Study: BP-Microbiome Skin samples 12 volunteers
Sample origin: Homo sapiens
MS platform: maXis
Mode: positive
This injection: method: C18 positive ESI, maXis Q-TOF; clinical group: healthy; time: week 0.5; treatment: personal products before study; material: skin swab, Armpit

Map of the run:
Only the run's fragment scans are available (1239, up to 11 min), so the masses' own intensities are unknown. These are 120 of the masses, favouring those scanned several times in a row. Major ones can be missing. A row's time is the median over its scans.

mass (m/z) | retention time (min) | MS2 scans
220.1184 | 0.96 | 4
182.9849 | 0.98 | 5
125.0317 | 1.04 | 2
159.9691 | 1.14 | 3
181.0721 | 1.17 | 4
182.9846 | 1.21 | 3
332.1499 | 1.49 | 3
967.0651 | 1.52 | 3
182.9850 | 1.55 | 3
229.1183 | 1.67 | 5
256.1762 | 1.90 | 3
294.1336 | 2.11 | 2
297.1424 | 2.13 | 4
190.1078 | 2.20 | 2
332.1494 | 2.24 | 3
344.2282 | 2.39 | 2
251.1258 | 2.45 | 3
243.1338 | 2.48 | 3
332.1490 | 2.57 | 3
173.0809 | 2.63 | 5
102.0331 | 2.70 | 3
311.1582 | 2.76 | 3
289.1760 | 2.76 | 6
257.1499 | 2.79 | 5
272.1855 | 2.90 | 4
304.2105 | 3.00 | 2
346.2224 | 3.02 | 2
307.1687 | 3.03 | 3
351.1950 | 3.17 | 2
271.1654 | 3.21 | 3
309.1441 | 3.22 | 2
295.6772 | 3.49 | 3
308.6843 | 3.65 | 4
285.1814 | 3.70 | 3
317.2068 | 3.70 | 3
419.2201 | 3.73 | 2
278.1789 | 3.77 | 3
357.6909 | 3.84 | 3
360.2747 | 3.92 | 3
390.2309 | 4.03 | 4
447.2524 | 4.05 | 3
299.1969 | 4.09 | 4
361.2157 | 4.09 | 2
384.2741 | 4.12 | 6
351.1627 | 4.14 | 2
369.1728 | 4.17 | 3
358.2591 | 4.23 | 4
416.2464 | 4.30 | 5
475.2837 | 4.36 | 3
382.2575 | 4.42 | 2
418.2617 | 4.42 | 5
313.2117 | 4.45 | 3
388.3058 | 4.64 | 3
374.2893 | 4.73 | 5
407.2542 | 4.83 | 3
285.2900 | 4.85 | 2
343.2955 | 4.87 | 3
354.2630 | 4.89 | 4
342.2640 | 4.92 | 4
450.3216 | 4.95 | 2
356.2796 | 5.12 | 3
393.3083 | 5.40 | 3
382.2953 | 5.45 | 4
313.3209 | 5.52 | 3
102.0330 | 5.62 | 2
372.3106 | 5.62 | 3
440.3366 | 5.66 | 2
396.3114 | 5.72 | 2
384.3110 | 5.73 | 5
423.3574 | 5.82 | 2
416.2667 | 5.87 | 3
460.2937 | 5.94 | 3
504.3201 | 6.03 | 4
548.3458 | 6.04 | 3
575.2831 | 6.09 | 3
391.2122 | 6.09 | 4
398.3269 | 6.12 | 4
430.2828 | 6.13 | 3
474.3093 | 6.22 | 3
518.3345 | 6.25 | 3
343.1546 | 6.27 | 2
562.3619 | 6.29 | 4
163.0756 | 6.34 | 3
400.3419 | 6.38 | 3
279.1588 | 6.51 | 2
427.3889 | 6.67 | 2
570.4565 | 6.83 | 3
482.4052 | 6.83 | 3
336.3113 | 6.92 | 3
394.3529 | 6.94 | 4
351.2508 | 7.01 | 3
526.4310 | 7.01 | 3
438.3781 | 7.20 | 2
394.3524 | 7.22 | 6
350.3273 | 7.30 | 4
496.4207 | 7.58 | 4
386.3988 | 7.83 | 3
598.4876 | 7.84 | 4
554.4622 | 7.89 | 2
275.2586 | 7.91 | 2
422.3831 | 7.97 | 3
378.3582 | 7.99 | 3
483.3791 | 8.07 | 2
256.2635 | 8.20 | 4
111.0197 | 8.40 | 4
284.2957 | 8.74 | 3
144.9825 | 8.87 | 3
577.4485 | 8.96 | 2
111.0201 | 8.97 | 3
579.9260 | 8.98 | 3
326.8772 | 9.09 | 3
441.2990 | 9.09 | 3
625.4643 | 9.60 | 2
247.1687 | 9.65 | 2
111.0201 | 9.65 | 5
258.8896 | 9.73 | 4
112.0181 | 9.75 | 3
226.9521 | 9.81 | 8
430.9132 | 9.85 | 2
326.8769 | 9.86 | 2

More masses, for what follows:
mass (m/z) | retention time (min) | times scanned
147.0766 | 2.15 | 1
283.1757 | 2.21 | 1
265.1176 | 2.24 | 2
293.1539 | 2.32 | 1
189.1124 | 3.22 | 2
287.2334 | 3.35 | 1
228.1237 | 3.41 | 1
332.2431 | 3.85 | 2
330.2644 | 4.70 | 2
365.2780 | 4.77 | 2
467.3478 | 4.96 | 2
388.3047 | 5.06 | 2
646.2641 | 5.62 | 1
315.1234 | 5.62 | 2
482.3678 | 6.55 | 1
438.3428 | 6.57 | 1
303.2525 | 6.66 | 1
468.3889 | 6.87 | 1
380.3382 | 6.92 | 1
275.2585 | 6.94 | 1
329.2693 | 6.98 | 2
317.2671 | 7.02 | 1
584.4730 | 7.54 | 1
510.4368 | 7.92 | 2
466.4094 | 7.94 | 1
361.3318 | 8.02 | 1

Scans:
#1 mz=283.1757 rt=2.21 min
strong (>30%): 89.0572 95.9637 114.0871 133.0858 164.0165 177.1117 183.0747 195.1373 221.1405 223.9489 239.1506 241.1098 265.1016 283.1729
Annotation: Tentatively Hexaethylene glycol, OCCOCCOCCOCCOCCOCCO or a related isomer (C12H26O7, [M+H]+). Much of the strong signal is not assigned to this ion.

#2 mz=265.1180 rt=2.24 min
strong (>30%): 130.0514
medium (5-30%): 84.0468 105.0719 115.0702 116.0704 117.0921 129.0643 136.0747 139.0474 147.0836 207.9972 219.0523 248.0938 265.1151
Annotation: Tentatively Phenylacetylglutamine, NC(=O)CCC(NC(=O)Cc1ccccc1)C(=O)O or a related isomer (C13H16N2O4, [M+H]+). (p = 0.65). Likely class: Carboxylic acids and derivatives.
Peak assignments:
m/z 265.1151 C13H17N2O4+ precursor
m/z 136.0747 C8H10NO+
m/z 129.0643 C5H9N2O2+
m/z 117.0921 C6H13O2+
m/z 116.0704 C5H10NO2+
Structure candidates for C13H16N2O4 [M+H]+, most likely first:
Phenylacetylglutamine, NC(=O)CCC(NC(=O)Cc1ccccc1)C(=O)O 43%
something else 57%

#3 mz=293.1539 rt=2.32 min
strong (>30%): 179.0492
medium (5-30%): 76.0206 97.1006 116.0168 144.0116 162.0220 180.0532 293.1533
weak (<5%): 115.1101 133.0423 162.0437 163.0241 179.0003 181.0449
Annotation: [M+H]+ of C12H24N2O4S; probably S-(1-hydroxy-3-methylhexan-3-yl)-cysteinylglycine, CCCC(C)(CCO)SCC(N)C(=O)NCC(=O)O or a near isomer. (p = 0.73). Likely class: Carboxylic acids and derivatives.
Peak assignments:
m/z 293.1533 C12H25N2O4S+ precursor
m/z 179.0492 C5H11N2O3S+
m/z 162.0220 C5H8NO3S+
m/z 144.0116 C5H6NO2S+
m/z 116.0168 C4H6NOS+
m/z 97.1006 C7H13+
m/z 76.0206 C2H6NS+

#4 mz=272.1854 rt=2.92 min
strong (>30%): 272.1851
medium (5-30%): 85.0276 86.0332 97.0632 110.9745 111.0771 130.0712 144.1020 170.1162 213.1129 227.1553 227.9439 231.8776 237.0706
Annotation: acylcarnitine; CAR 7:1; C14H25NO4; [M+H]+.
Peak assignments:
m/z 272.1851 C14H26NO4+ precursor
m/z 213.1129 C11H17O4+
m/z 170.1162 C9H16NO2+
m/z 144.1020 C7H14NO2+
m/z 97.0632 C6H9O+
m/z 85.0276 C4H5O2+

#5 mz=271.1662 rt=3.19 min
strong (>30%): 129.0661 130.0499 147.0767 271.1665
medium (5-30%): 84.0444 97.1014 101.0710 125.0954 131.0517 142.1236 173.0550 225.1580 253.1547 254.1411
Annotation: FA 8:1 amide of glutamine, C13H22N2O4, [M+H]+ (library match). Compound class: N-acyl amide.
Peak assignments:
m/z 271.1665 C13H23N2O4+ precursor
m/z 253.1547 C13H21N2O3+
m/z 225.1580 C12H21N2O2+
m/z 147.0767 C5H11N2O3+
m/z 142.1236 C8H16NO+
m/z 130.0499 C5H8NO3+
m/z 129.0661 C5H9N2O2+
m/z 125.0954 C8H13O+
m/z 101.0710 C4H9N2O+
m/z 97.1014 C7H13+
m/z 84.0444 C4H6NO+

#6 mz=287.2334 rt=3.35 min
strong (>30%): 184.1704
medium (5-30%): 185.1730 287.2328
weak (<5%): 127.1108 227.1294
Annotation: Likely carboxymethyl-dimethyl-[3-(octanoylamino)propyl]azanium, CCCCCCCC(=O)NCCC[N+](C)(C)CC(=O)[O-] (C15H30N2O3, [M+H]+). (p = 0.82).
Peak assignments:
m/z 287.2328 C15H31N2O3+ precursor
m/z 184.1704 C11H22NO+ (*CCCNC(=O)CCCCCCC)
Structure candidates for C15H30N2O3 [M+H]+, most likely first:
carboxymethyl-dimethyl-[3-(octanoylamino)propyl]azanium, CCCCCCCC(=O)NCCC[N+](C)(C)CC(=O)[O-] 82%
something else 18%

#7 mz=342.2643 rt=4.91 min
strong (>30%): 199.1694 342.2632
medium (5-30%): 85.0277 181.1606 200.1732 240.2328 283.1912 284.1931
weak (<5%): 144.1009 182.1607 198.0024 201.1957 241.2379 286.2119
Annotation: [M+H]+ of CAR 12:1, C19H35NO4 (rule-based lipid annotation).
Peak assignments:
m/z 342.2632 C19H36NO4+ precursor
m/z 283.1912 C16H27O4+
m/z 240.2328 C15H30NO+
m/z 199.1694 C12H23O2+
m/z 144.1009 C7H14NO2+
m/z 85.0277 C4H5O2+

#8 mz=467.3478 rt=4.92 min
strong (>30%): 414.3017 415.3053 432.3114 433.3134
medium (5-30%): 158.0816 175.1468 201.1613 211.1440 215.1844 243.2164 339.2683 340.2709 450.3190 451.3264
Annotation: Glycoursodeoxycholic acid, CC(CCC(=O)NCC(=O)O)C1CCC2C3C(O)CC4CC(O)CCC4(C)C3CCC12C or a close isomer (C26H43NO5, [M+NH4]+). (p = 0.94). Likely class: Steroids and steroid derivatives.
Peak assignments:
m/z 450.3190 C26H44NO5+
m/z 432.3114 C26H42NO4+
m/z 414.3017 C26H40NO3+
m/z 339.2683 C24H35O+
m/z 211.1440 C11H19N2O2+
m/z 201.1613 C10H21N2O2+
m/z 175.1468 C13H19+
m/z 158.0816 C7H12NO3+

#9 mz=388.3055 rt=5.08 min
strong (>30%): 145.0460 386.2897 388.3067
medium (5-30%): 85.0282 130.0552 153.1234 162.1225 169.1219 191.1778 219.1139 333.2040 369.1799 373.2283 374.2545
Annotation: [M+H]+ of CAR 14:0;O, C21H41NO5 (rule-based lipid annotation). Only the carbons, unsaturation and extra oxygens of the chain are known.
Peak assignments:
m/z 388.3067 C21H42NO5+ precursor
m/z 191.1778 C14H23+
m/z 169.1219 C10H17O2+
m/z 85.0282 C4H5O2+

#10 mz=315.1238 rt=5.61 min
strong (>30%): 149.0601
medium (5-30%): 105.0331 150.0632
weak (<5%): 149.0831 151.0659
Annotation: Likely Diethylene glycol dibenzoate, O=C(OCCOCCOC(=O)c1ccccc1)c1ccccc1 (C18H18O5, [M+H]+). (p = 0.84).
Peak assignments:
m/z 149.0601 C9H9O2+ (*CCOC(=O)c1ccccc1)
m/z 105.0331 C7H5O+ benzoyl
Structure candidates for C18H18O5 [M+H]+, most likely first:
Diethylene glycol dibenzoate, O=C(OCCOCCOC(=O)c1ccccc1)c1ccccc1 84%
something else 16%

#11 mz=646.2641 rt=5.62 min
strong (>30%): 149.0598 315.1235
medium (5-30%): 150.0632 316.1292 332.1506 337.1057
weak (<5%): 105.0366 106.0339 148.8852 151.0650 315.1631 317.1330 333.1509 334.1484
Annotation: Comes out with scan 10, and the two masses fit one molecule, C18H18O5, as [M+H]+ there and [2M+NH4]+ here. Likely Diethylene glycol dibenzoate, O=C(OCCOCCOC(=O)c1ccccc1)c1ccccc1 (C18H18O5, [2M+NH4]+). This ion alone may not settle the call. (p = 0.86).
Peak assignments:
m/z 337.1057 C20H17O5+
m/z 332.1506 C18H22NO5+
m/z 315.1235 C18H19O5+
m/z 149.0598 C9H9O2+ (*CCOC(=O)c1ccccc1)

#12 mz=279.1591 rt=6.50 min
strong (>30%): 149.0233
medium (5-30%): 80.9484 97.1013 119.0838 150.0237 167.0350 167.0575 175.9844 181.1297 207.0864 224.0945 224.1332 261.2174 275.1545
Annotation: Tentatively Dibutyl phthalate, CCCCOC(=O)c1ccccc1C(=O)OCCCC or a related isomer (C16H22O4, [M+H]+).

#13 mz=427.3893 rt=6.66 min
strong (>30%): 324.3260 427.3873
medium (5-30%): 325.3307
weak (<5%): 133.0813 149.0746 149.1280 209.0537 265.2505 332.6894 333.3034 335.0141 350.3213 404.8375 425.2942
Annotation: Tentatively carboxymethyl-dimethyl-[3-(octadecanoylamino)propyl]azanium, CCCCCCCCCCCCCCCCCC(=O)NCCC[N+](C)(C)CC(=O)[O-] or a related isomer (C25H50N2O3, [M+H]+). (p = 0.56).
Peak assignments:
m/z 427.3873 C25H51N2O3+ precursor
m/z 324.3260 C21H42NO+

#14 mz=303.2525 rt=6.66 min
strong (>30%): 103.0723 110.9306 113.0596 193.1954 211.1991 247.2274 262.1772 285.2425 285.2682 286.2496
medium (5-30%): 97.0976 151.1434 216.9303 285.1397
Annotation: A weak lead: MG 14:0, C17H34O4, [M+H]+. Much of the strong signal is not assigned to this ion.

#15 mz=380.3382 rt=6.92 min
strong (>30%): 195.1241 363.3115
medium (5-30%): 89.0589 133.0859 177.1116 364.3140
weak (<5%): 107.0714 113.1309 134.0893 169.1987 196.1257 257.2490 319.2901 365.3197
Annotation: [M+NH4]+ of C20H42O5; probably 3,6,9,12-Tetraoxatetracosan-1-ol, CCCCCCCCCCCCOCCOCCOCCOCCO or a near isomer. (p = 0.83). Likely class: Organooxygen compounds.
Peak assignments:
m/z 363.3115 C20H43O5+
m/z 195.1241 C8H19O5+

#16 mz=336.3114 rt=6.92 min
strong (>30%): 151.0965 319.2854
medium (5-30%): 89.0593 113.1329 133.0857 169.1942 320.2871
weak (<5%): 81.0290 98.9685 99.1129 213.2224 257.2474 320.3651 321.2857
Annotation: [M+NH4]+ of C18H38O4; probably Triethylene Glycol Monododecyl Ether, CCCCCCCCCCCCOCCOCCOCCO or a near isomer. (p = 0.77). Likely class: Organooxygen compounds.
Peak assignments:
m/z 319.2854 C18H39O4+
m/z 257.2474 C16H33O2+
m/z 169.1942 C12H25+
m/z 151.0965 C6H15O4+
m/z 113.1329 C8H17+

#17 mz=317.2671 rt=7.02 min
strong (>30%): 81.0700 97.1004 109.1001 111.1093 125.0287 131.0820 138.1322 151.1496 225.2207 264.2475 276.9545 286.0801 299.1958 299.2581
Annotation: A weak lead: MG 15:0, C18H36O4, [M+H]+. Much of the strong signal is not assigned to this ion.

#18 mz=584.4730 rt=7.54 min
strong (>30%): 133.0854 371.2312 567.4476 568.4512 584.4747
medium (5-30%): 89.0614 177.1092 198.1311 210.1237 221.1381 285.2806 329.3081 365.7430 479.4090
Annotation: Tentatively CCCCCCCCCCCCCCOCCOCCOCCOCCOCCOCCOCCOCCO or a related isomer (C30H62O9, [M+NH4]+). (p = 0.68).
Peak assignments:
m/z 584.4747 C30H66NO9+ precursor
m/z 567.4476 C30H63O9+
m/z 285.2806 C18H37O2+
m/z 221.1381 C10H21O5+
m/z 133.0854 C6H13O3+

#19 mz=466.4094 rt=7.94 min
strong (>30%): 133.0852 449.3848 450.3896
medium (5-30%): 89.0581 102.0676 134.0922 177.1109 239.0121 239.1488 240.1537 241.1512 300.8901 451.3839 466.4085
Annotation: Tentatively CCCCCCCCCCCCCCCOCCOCCOCCOCCOCCO or a related isomer (C25H52O6, [M+NH4]+). (p = 0.52).
Peak assignments:
m/z 466.4085 C25H56NO6+ precursor
m/z 449.3848 C25H53O6+
m/z 239.1488 C10H23O6+

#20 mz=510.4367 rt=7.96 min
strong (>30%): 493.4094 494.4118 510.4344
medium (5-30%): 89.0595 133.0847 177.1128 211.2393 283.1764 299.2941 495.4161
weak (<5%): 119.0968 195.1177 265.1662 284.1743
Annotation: Tentatively CCCCCCCCCCCCCCCOCCOCCOCCOCCOCCOCCO or a related isomer (C27H56O7, [M+NH4]+). (p = 0.61). Likely class: Organooxygen compounds.
Peak assignments:
m/z 510.4344 C27H60NO7+ precursor
m/z 493.4094 C27H57O7+
m/z 283.1764 C12H27O7+
m/z 265.1662 C12H25O6+

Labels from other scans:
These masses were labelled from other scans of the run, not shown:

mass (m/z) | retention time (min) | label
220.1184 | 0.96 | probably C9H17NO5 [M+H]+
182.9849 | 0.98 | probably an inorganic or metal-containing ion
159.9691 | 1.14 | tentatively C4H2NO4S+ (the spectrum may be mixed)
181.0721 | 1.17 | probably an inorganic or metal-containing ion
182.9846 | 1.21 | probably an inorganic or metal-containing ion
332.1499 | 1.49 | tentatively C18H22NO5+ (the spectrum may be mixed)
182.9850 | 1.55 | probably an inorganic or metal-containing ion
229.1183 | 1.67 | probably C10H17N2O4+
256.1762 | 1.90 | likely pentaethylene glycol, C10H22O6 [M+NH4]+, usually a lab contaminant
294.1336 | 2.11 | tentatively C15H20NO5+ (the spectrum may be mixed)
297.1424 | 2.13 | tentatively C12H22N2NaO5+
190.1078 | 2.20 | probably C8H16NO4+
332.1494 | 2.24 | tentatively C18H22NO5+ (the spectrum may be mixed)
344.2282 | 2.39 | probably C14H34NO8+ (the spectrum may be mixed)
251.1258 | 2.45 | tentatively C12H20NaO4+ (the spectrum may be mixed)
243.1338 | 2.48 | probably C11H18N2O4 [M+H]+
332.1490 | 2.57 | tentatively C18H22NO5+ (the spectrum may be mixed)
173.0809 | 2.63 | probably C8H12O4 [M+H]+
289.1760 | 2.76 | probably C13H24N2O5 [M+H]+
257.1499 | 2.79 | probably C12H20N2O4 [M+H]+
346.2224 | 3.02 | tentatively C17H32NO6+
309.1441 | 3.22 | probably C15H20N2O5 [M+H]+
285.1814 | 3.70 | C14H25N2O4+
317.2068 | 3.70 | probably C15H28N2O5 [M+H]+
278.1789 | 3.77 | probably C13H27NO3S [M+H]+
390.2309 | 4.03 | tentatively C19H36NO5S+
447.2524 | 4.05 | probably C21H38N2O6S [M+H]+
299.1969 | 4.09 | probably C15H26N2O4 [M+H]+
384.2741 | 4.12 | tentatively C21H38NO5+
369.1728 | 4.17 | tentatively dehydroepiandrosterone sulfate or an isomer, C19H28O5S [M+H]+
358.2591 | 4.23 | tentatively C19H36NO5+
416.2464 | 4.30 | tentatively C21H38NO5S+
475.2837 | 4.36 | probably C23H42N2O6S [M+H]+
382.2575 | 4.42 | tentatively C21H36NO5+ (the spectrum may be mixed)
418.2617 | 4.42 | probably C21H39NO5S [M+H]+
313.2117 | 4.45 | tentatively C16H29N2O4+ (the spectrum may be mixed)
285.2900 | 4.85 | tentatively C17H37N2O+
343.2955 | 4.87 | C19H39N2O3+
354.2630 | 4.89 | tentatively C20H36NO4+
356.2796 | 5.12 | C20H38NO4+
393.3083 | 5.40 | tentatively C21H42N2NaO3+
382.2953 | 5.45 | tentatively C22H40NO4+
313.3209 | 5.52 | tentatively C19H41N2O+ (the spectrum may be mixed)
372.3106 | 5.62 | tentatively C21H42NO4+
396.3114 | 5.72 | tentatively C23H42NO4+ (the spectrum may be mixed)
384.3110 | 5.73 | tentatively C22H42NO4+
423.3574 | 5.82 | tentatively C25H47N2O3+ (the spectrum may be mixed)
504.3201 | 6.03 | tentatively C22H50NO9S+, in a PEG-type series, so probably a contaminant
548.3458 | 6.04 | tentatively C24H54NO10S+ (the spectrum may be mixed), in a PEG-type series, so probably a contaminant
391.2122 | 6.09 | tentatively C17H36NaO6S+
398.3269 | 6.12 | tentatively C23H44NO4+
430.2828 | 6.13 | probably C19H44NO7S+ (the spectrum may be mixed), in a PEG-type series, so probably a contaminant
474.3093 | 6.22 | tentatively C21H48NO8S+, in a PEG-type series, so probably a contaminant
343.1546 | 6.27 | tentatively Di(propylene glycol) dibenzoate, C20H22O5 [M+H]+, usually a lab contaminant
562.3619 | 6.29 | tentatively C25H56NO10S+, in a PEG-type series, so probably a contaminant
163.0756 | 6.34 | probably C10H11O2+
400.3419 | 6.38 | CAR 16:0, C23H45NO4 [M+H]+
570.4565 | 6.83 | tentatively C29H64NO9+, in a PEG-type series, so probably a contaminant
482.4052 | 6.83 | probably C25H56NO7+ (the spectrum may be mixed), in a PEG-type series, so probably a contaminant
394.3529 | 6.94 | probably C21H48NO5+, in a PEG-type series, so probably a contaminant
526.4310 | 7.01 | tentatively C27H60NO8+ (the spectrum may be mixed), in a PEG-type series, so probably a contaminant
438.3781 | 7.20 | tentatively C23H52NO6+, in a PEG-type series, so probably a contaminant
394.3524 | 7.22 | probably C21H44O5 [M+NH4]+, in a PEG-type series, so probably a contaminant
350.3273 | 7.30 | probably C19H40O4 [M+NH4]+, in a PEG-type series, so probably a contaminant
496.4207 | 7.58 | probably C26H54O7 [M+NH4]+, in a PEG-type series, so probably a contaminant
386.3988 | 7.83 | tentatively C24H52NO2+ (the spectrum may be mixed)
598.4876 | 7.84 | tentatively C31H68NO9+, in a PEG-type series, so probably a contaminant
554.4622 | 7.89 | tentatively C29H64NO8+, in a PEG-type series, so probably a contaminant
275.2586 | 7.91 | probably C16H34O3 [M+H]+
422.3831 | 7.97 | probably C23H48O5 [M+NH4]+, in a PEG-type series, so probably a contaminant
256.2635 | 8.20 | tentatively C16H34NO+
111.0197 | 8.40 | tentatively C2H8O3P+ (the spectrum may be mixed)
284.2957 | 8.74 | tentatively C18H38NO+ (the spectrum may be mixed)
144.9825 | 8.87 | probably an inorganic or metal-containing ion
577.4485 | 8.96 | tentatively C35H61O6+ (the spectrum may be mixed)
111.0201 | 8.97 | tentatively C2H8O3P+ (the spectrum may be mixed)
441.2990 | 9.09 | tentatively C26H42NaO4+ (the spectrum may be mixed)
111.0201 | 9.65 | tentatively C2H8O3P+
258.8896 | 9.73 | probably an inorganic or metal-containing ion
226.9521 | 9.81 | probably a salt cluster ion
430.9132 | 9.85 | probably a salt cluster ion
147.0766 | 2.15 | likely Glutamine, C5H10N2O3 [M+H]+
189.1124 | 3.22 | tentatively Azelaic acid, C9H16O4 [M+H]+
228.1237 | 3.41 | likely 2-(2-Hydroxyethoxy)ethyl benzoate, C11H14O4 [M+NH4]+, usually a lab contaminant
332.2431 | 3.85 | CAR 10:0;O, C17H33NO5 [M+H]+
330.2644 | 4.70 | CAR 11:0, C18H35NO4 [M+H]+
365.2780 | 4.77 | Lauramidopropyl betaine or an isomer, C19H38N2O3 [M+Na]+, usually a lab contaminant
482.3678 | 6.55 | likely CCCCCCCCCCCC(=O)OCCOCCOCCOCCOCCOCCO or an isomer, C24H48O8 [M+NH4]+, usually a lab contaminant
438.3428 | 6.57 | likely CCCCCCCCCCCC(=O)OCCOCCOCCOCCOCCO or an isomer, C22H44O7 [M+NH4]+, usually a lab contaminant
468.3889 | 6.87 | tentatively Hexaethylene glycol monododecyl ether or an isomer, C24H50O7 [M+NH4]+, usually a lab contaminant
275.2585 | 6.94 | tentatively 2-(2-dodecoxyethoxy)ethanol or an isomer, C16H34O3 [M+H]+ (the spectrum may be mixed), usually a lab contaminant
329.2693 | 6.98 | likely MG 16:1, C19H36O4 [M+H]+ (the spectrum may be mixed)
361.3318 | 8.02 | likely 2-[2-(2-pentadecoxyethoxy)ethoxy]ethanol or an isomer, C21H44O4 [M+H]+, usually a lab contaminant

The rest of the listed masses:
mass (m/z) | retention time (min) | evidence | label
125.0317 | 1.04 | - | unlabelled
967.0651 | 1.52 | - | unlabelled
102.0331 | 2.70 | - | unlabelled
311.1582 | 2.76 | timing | probably [M+Na]+ of the molecule that gives 289.1760 (C13H24N2O5)
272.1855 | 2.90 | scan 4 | CAR 7:1, C14H25NO4 [M+H]+
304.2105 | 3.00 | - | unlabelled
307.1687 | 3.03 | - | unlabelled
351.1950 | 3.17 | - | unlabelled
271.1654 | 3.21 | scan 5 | putatively FA 8:1 amide of glutamine, C13H22N2O4 [M+H]+
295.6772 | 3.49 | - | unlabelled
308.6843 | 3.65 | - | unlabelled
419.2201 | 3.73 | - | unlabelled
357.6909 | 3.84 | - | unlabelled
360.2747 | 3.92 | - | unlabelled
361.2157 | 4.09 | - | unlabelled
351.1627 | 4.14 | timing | probably [M+H-H2O]+ of the molecule that gives 369.1728 (tentatively dehydroepiandrosterone sulfate or an isomer)
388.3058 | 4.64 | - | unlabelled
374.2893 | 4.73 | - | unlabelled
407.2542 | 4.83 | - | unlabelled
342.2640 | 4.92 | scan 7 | CAR 12:1, C19H35NO4 [M+H]+
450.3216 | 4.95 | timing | probably [M+H]+ of the molecule that gives 467.3478 (Glycoursodeoxycholic acid or an isomer)
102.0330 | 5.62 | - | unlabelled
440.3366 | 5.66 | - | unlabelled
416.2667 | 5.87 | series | likely an ethoxylated polymer, one of a series with steps of C2H4O
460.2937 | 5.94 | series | likely an ethoxylated polymer, one of a series with steps of C2H4O
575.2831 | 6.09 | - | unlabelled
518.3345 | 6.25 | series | likely an ethoxylated polymer, one of a series with steps of C2H4O
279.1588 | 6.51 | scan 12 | tentatively Dibutyl phthalate or an isomer, C16H22O4 [M+H]+, usually a lab contaminant
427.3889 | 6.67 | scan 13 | tentatively carboxymethyl-dimethyl-[3-(octadecanoylamino)propyl]azanium or an isomer, C25H50N2O3 [M+H]+, usually a lab contaminant
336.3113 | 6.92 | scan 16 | likely Triethylene Glycol Monododecyl Ether or an isomer, C18H38O4 [M+NH4]+, usually a lab contaminant
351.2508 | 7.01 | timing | probably [M+Na]+ of the molecule that gives 329.2693 (likely MG 16:1)
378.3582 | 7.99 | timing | probably [M+NH4]+ of the molecule that gives 361.3318 (likely 2-[2-(2-pentadecoxyethoxy)ethoxy]ethanol or an isomer), usually a lab contaminant
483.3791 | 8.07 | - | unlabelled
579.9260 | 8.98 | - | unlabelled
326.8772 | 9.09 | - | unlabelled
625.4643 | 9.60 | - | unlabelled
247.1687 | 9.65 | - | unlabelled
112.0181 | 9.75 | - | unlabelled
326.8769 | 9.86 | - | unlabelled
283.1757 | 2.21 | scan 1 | tentatively Hexaethylene glycol or an isomer, C12H26O7 [M+H]+ (the spectrum may be mixed), usually a lab contaminant
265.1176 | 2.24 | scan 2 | tentatively Phenylacetylglutamine or an isomer, C13H16N2O4 [M+H]+
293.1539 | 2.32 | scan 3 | likely S-(1-hydroxy-3-methylhexan-3-yl)-cysteinylglycine or an isomer, C12H24N2O4S [M+H]+
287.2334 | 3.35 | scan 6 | likely carboxymethyl-dimethyl-[3-(octanoylamino)propyl]azanium, C15H30N2O3 [M+H]+, usually a lab contaminant
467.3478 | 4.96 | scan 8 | Glycoursodeoxycholic acid or an isomer, C26H43NO5 [M+NH4]+
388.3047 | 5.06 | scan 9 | CAR 14:0;O, C21H41NO5 [M+H]+
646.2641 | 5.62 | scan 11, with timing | probably [2M+NH4]+ of the molecule that gives 315.1234 (likely Diethylene glycol dibenzoate), usually a lab contaminant
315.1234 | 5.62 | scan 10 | likely Diethylene glycol dibenzoate, C18H18O5 [M+H]+, usually a lab contaminant
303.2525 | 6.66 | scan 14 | tentatively MG 14:0, C17H34O4 [M+H]+ (the spectrum may be mixed)
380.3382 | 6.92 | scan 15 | likely 3,6,9,12-Tetraoxatetracosan-1-ol or an isomer, C20H42O5 [M+NH4]+, usually a lab contaminant
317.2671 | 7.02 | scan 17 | tentatively MG 15:0, C18H36O4 [M+H]+ (the spectrum may be mixed)
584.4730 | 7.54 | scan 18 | tentatively CCCCCCCCCCCCCCOCCOCCOCCOCCOCCOCCOCCOCCO or an isomer, C30H62O9 [M+NH4]+, usually a lab contaminant
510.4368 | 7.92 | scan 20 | tentatively CCCCCCCCCCCCCCCOCCOCCOCCOCCOCCOCCO or an isomer, C27H56O7 [M+NH4]+, usually a lab contaminant
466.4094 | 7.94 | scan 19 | tentatively CCCCCCCCCCCCCCCOCCOCCOCCOCCOCCO or an isomer, C25H52O6 [M+NH4]+, usually a lab contaminant

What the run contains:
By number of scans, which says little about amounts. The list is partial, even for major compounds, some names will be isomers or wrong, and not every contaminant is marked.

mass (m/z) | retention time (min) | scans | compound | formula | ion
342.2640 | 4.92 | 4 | CAR 12:1 | C19H35NO4 | [M+H]+
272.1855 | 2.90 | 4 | CAR 7:1 | C14H25NO4 | [M+H]+
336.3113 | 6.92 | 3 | likely Triethylene Glycol Monododecyl Ether or an isomer, usually a lab contaminant | C18H38O4 | [M+NH4]+
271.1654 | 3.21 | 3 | putatively FA 8:1 amide of glutamine | C13H22N2O4 | [M+H]+
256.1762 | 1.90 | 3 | likely pentaethylene glycol, usually a lab contaminant | C10H22O6 | [M+NH4]+
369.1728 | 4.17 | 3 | tentatively dehydroepiandrosterone sulfate or an isomer | C19H28O5S | [M+H]+
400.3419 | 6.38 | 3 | CAR 16:0 | C23H45NO4 | [M+H]+
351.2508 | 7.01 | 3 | likely MG 16:1 (the spectrum may be mixed) | C19H36O4 | probably [M+Na]+
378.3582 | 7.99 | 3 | likely 2-[2-(2-pentadecoxyethoxy)ethoxy]ethanol or an isomer, usually a lab contaminant | C21H44O4 | probably [M+NH4]+
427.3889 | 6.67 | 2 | tentatively carboxymethyl-dimethyl-[3-(octadecanoylamino)propyl]azanium or an isomer, usually a lab contaminant | C25H50N2O3 | [M+H]+
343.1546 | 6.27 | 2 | tentatively Di(propylene glycol) dibenzoate, usually a lab contaminant | C20H22O5 | [M+H]+
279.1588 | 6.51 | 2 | tentatively Dibutyl phthalate or an isomer, usually a lab contaminant | C16H22O4 | [M+H]+
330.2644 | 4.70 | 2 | CAR 11:0 | C18H35NO4 | [M+H]+
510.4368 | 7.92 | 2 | tentatively CCCCCCCCCCCCCCCOCCOCCOCCOCCOCCOCCO or an isomer, usually a lab contaminant | C27H56O7 | [M+NH4]+
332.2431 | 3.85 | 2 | CAR 10:0;O | C17H33NO5 | [M+H]+
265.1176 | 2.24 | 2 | tentatively Phenylacetylglutamine or an isomer | C13H16N2O4 | [M+H]+
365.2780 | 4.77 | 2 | Lauramidopropyl betaine or an isomer, usually a lab contaminant | C19H38N2O3 | [M+Na]+
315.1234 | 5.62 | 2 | likely Diethylene glycol dibenzoate, usually a lab contaminant | C18H18O5 | [M+H]+
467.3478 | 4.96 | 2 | Glycoursodeoxycholic acid or an isomer | C26H43NO5 | [M+NH4]+
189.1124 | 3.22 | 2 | tentatively Azelaic acid | C9H16O4 | [M+H]+
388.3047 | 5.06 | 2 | CAR 14:0;O | C21H41NO5 | [M+H]+
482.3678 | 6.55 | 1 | likely CCCCCCCCCCCC(=O)OCCOCCOCCOCCOCCOCCO or an isomer, usually a lab contaminant | C24H48O8 | [M+NH4]+
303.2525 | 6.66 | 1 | tentatively MG 14:0 (the spectrum may be mixed) | C17H34O4 | [M+H]+
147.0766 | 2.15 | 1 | likely Glutamine | C5H10N2O3 | [M+H]+
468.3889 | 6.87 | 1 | tentatively Hexaethylene glycol monododecyl ether or an isomer, usually a lab contaminant | C24H50O7 | [M+NH4]+
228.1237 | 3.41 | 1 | likely 2-(2-Hydroxyethoxy)ethyl benzoate, usually a lab contaminant | C11H14O4 | [M+NH4]+
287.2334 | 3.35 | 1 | likely carboxymethyl-dimethyl-[3-(octanoylamino)propyl]azanium, usually a lab contaminant | C15H30N2O3 | [M+H]+
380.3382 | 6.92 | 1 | likely 3,6,9,12-Tetraoxatetracosan-1-ol or an isomer, usually a lab contaminant | C20H42O5 | [M+NH4]+
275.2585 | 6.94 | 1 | tentatively 2-(2-dodecoxyethoxy)ethanol or an isomer (the spectrum may be mixed), usually a lab contaminant | C16H34O3 | [M+H]+
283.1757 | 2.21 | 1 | tentatively Hexaethylene glycol or an isomer (the spectrum may be mixed), usually a lab contaminant | C12H26O7 | [M+H]+
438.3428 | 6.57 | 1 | likely CCCCCCCCCCCC(=O)OCCOCCOCCOCCOCCO or an isomer, usually a lab contaminant | C22H44O7 | [M+NH4]+
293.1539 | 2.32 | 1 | likely S-(1-hydroxy-3-methylhexan-3-yl)-cysteinylglycine or an isomer | C12H24N2O4S | [M+H]+
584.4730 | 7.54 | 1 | tentatively CCCCCCCCCCCCCCOCCOCCOCCOCCOCCOCCOCCOCCO or an isomer, usually a lab contaminant | C30H62O9 | [M+NH4]+
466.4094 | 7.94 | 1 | tentatively CCCCCCCCCCCCCCCOCCOCCOCCOCCOCCO or an isomer, usually a lab contaminant | C25H52O6 | [M+NH4]+
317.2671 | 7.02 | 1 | tentatively MG 15:0 (the spectrum may be mixed) | C18H36O4 | [M+H]+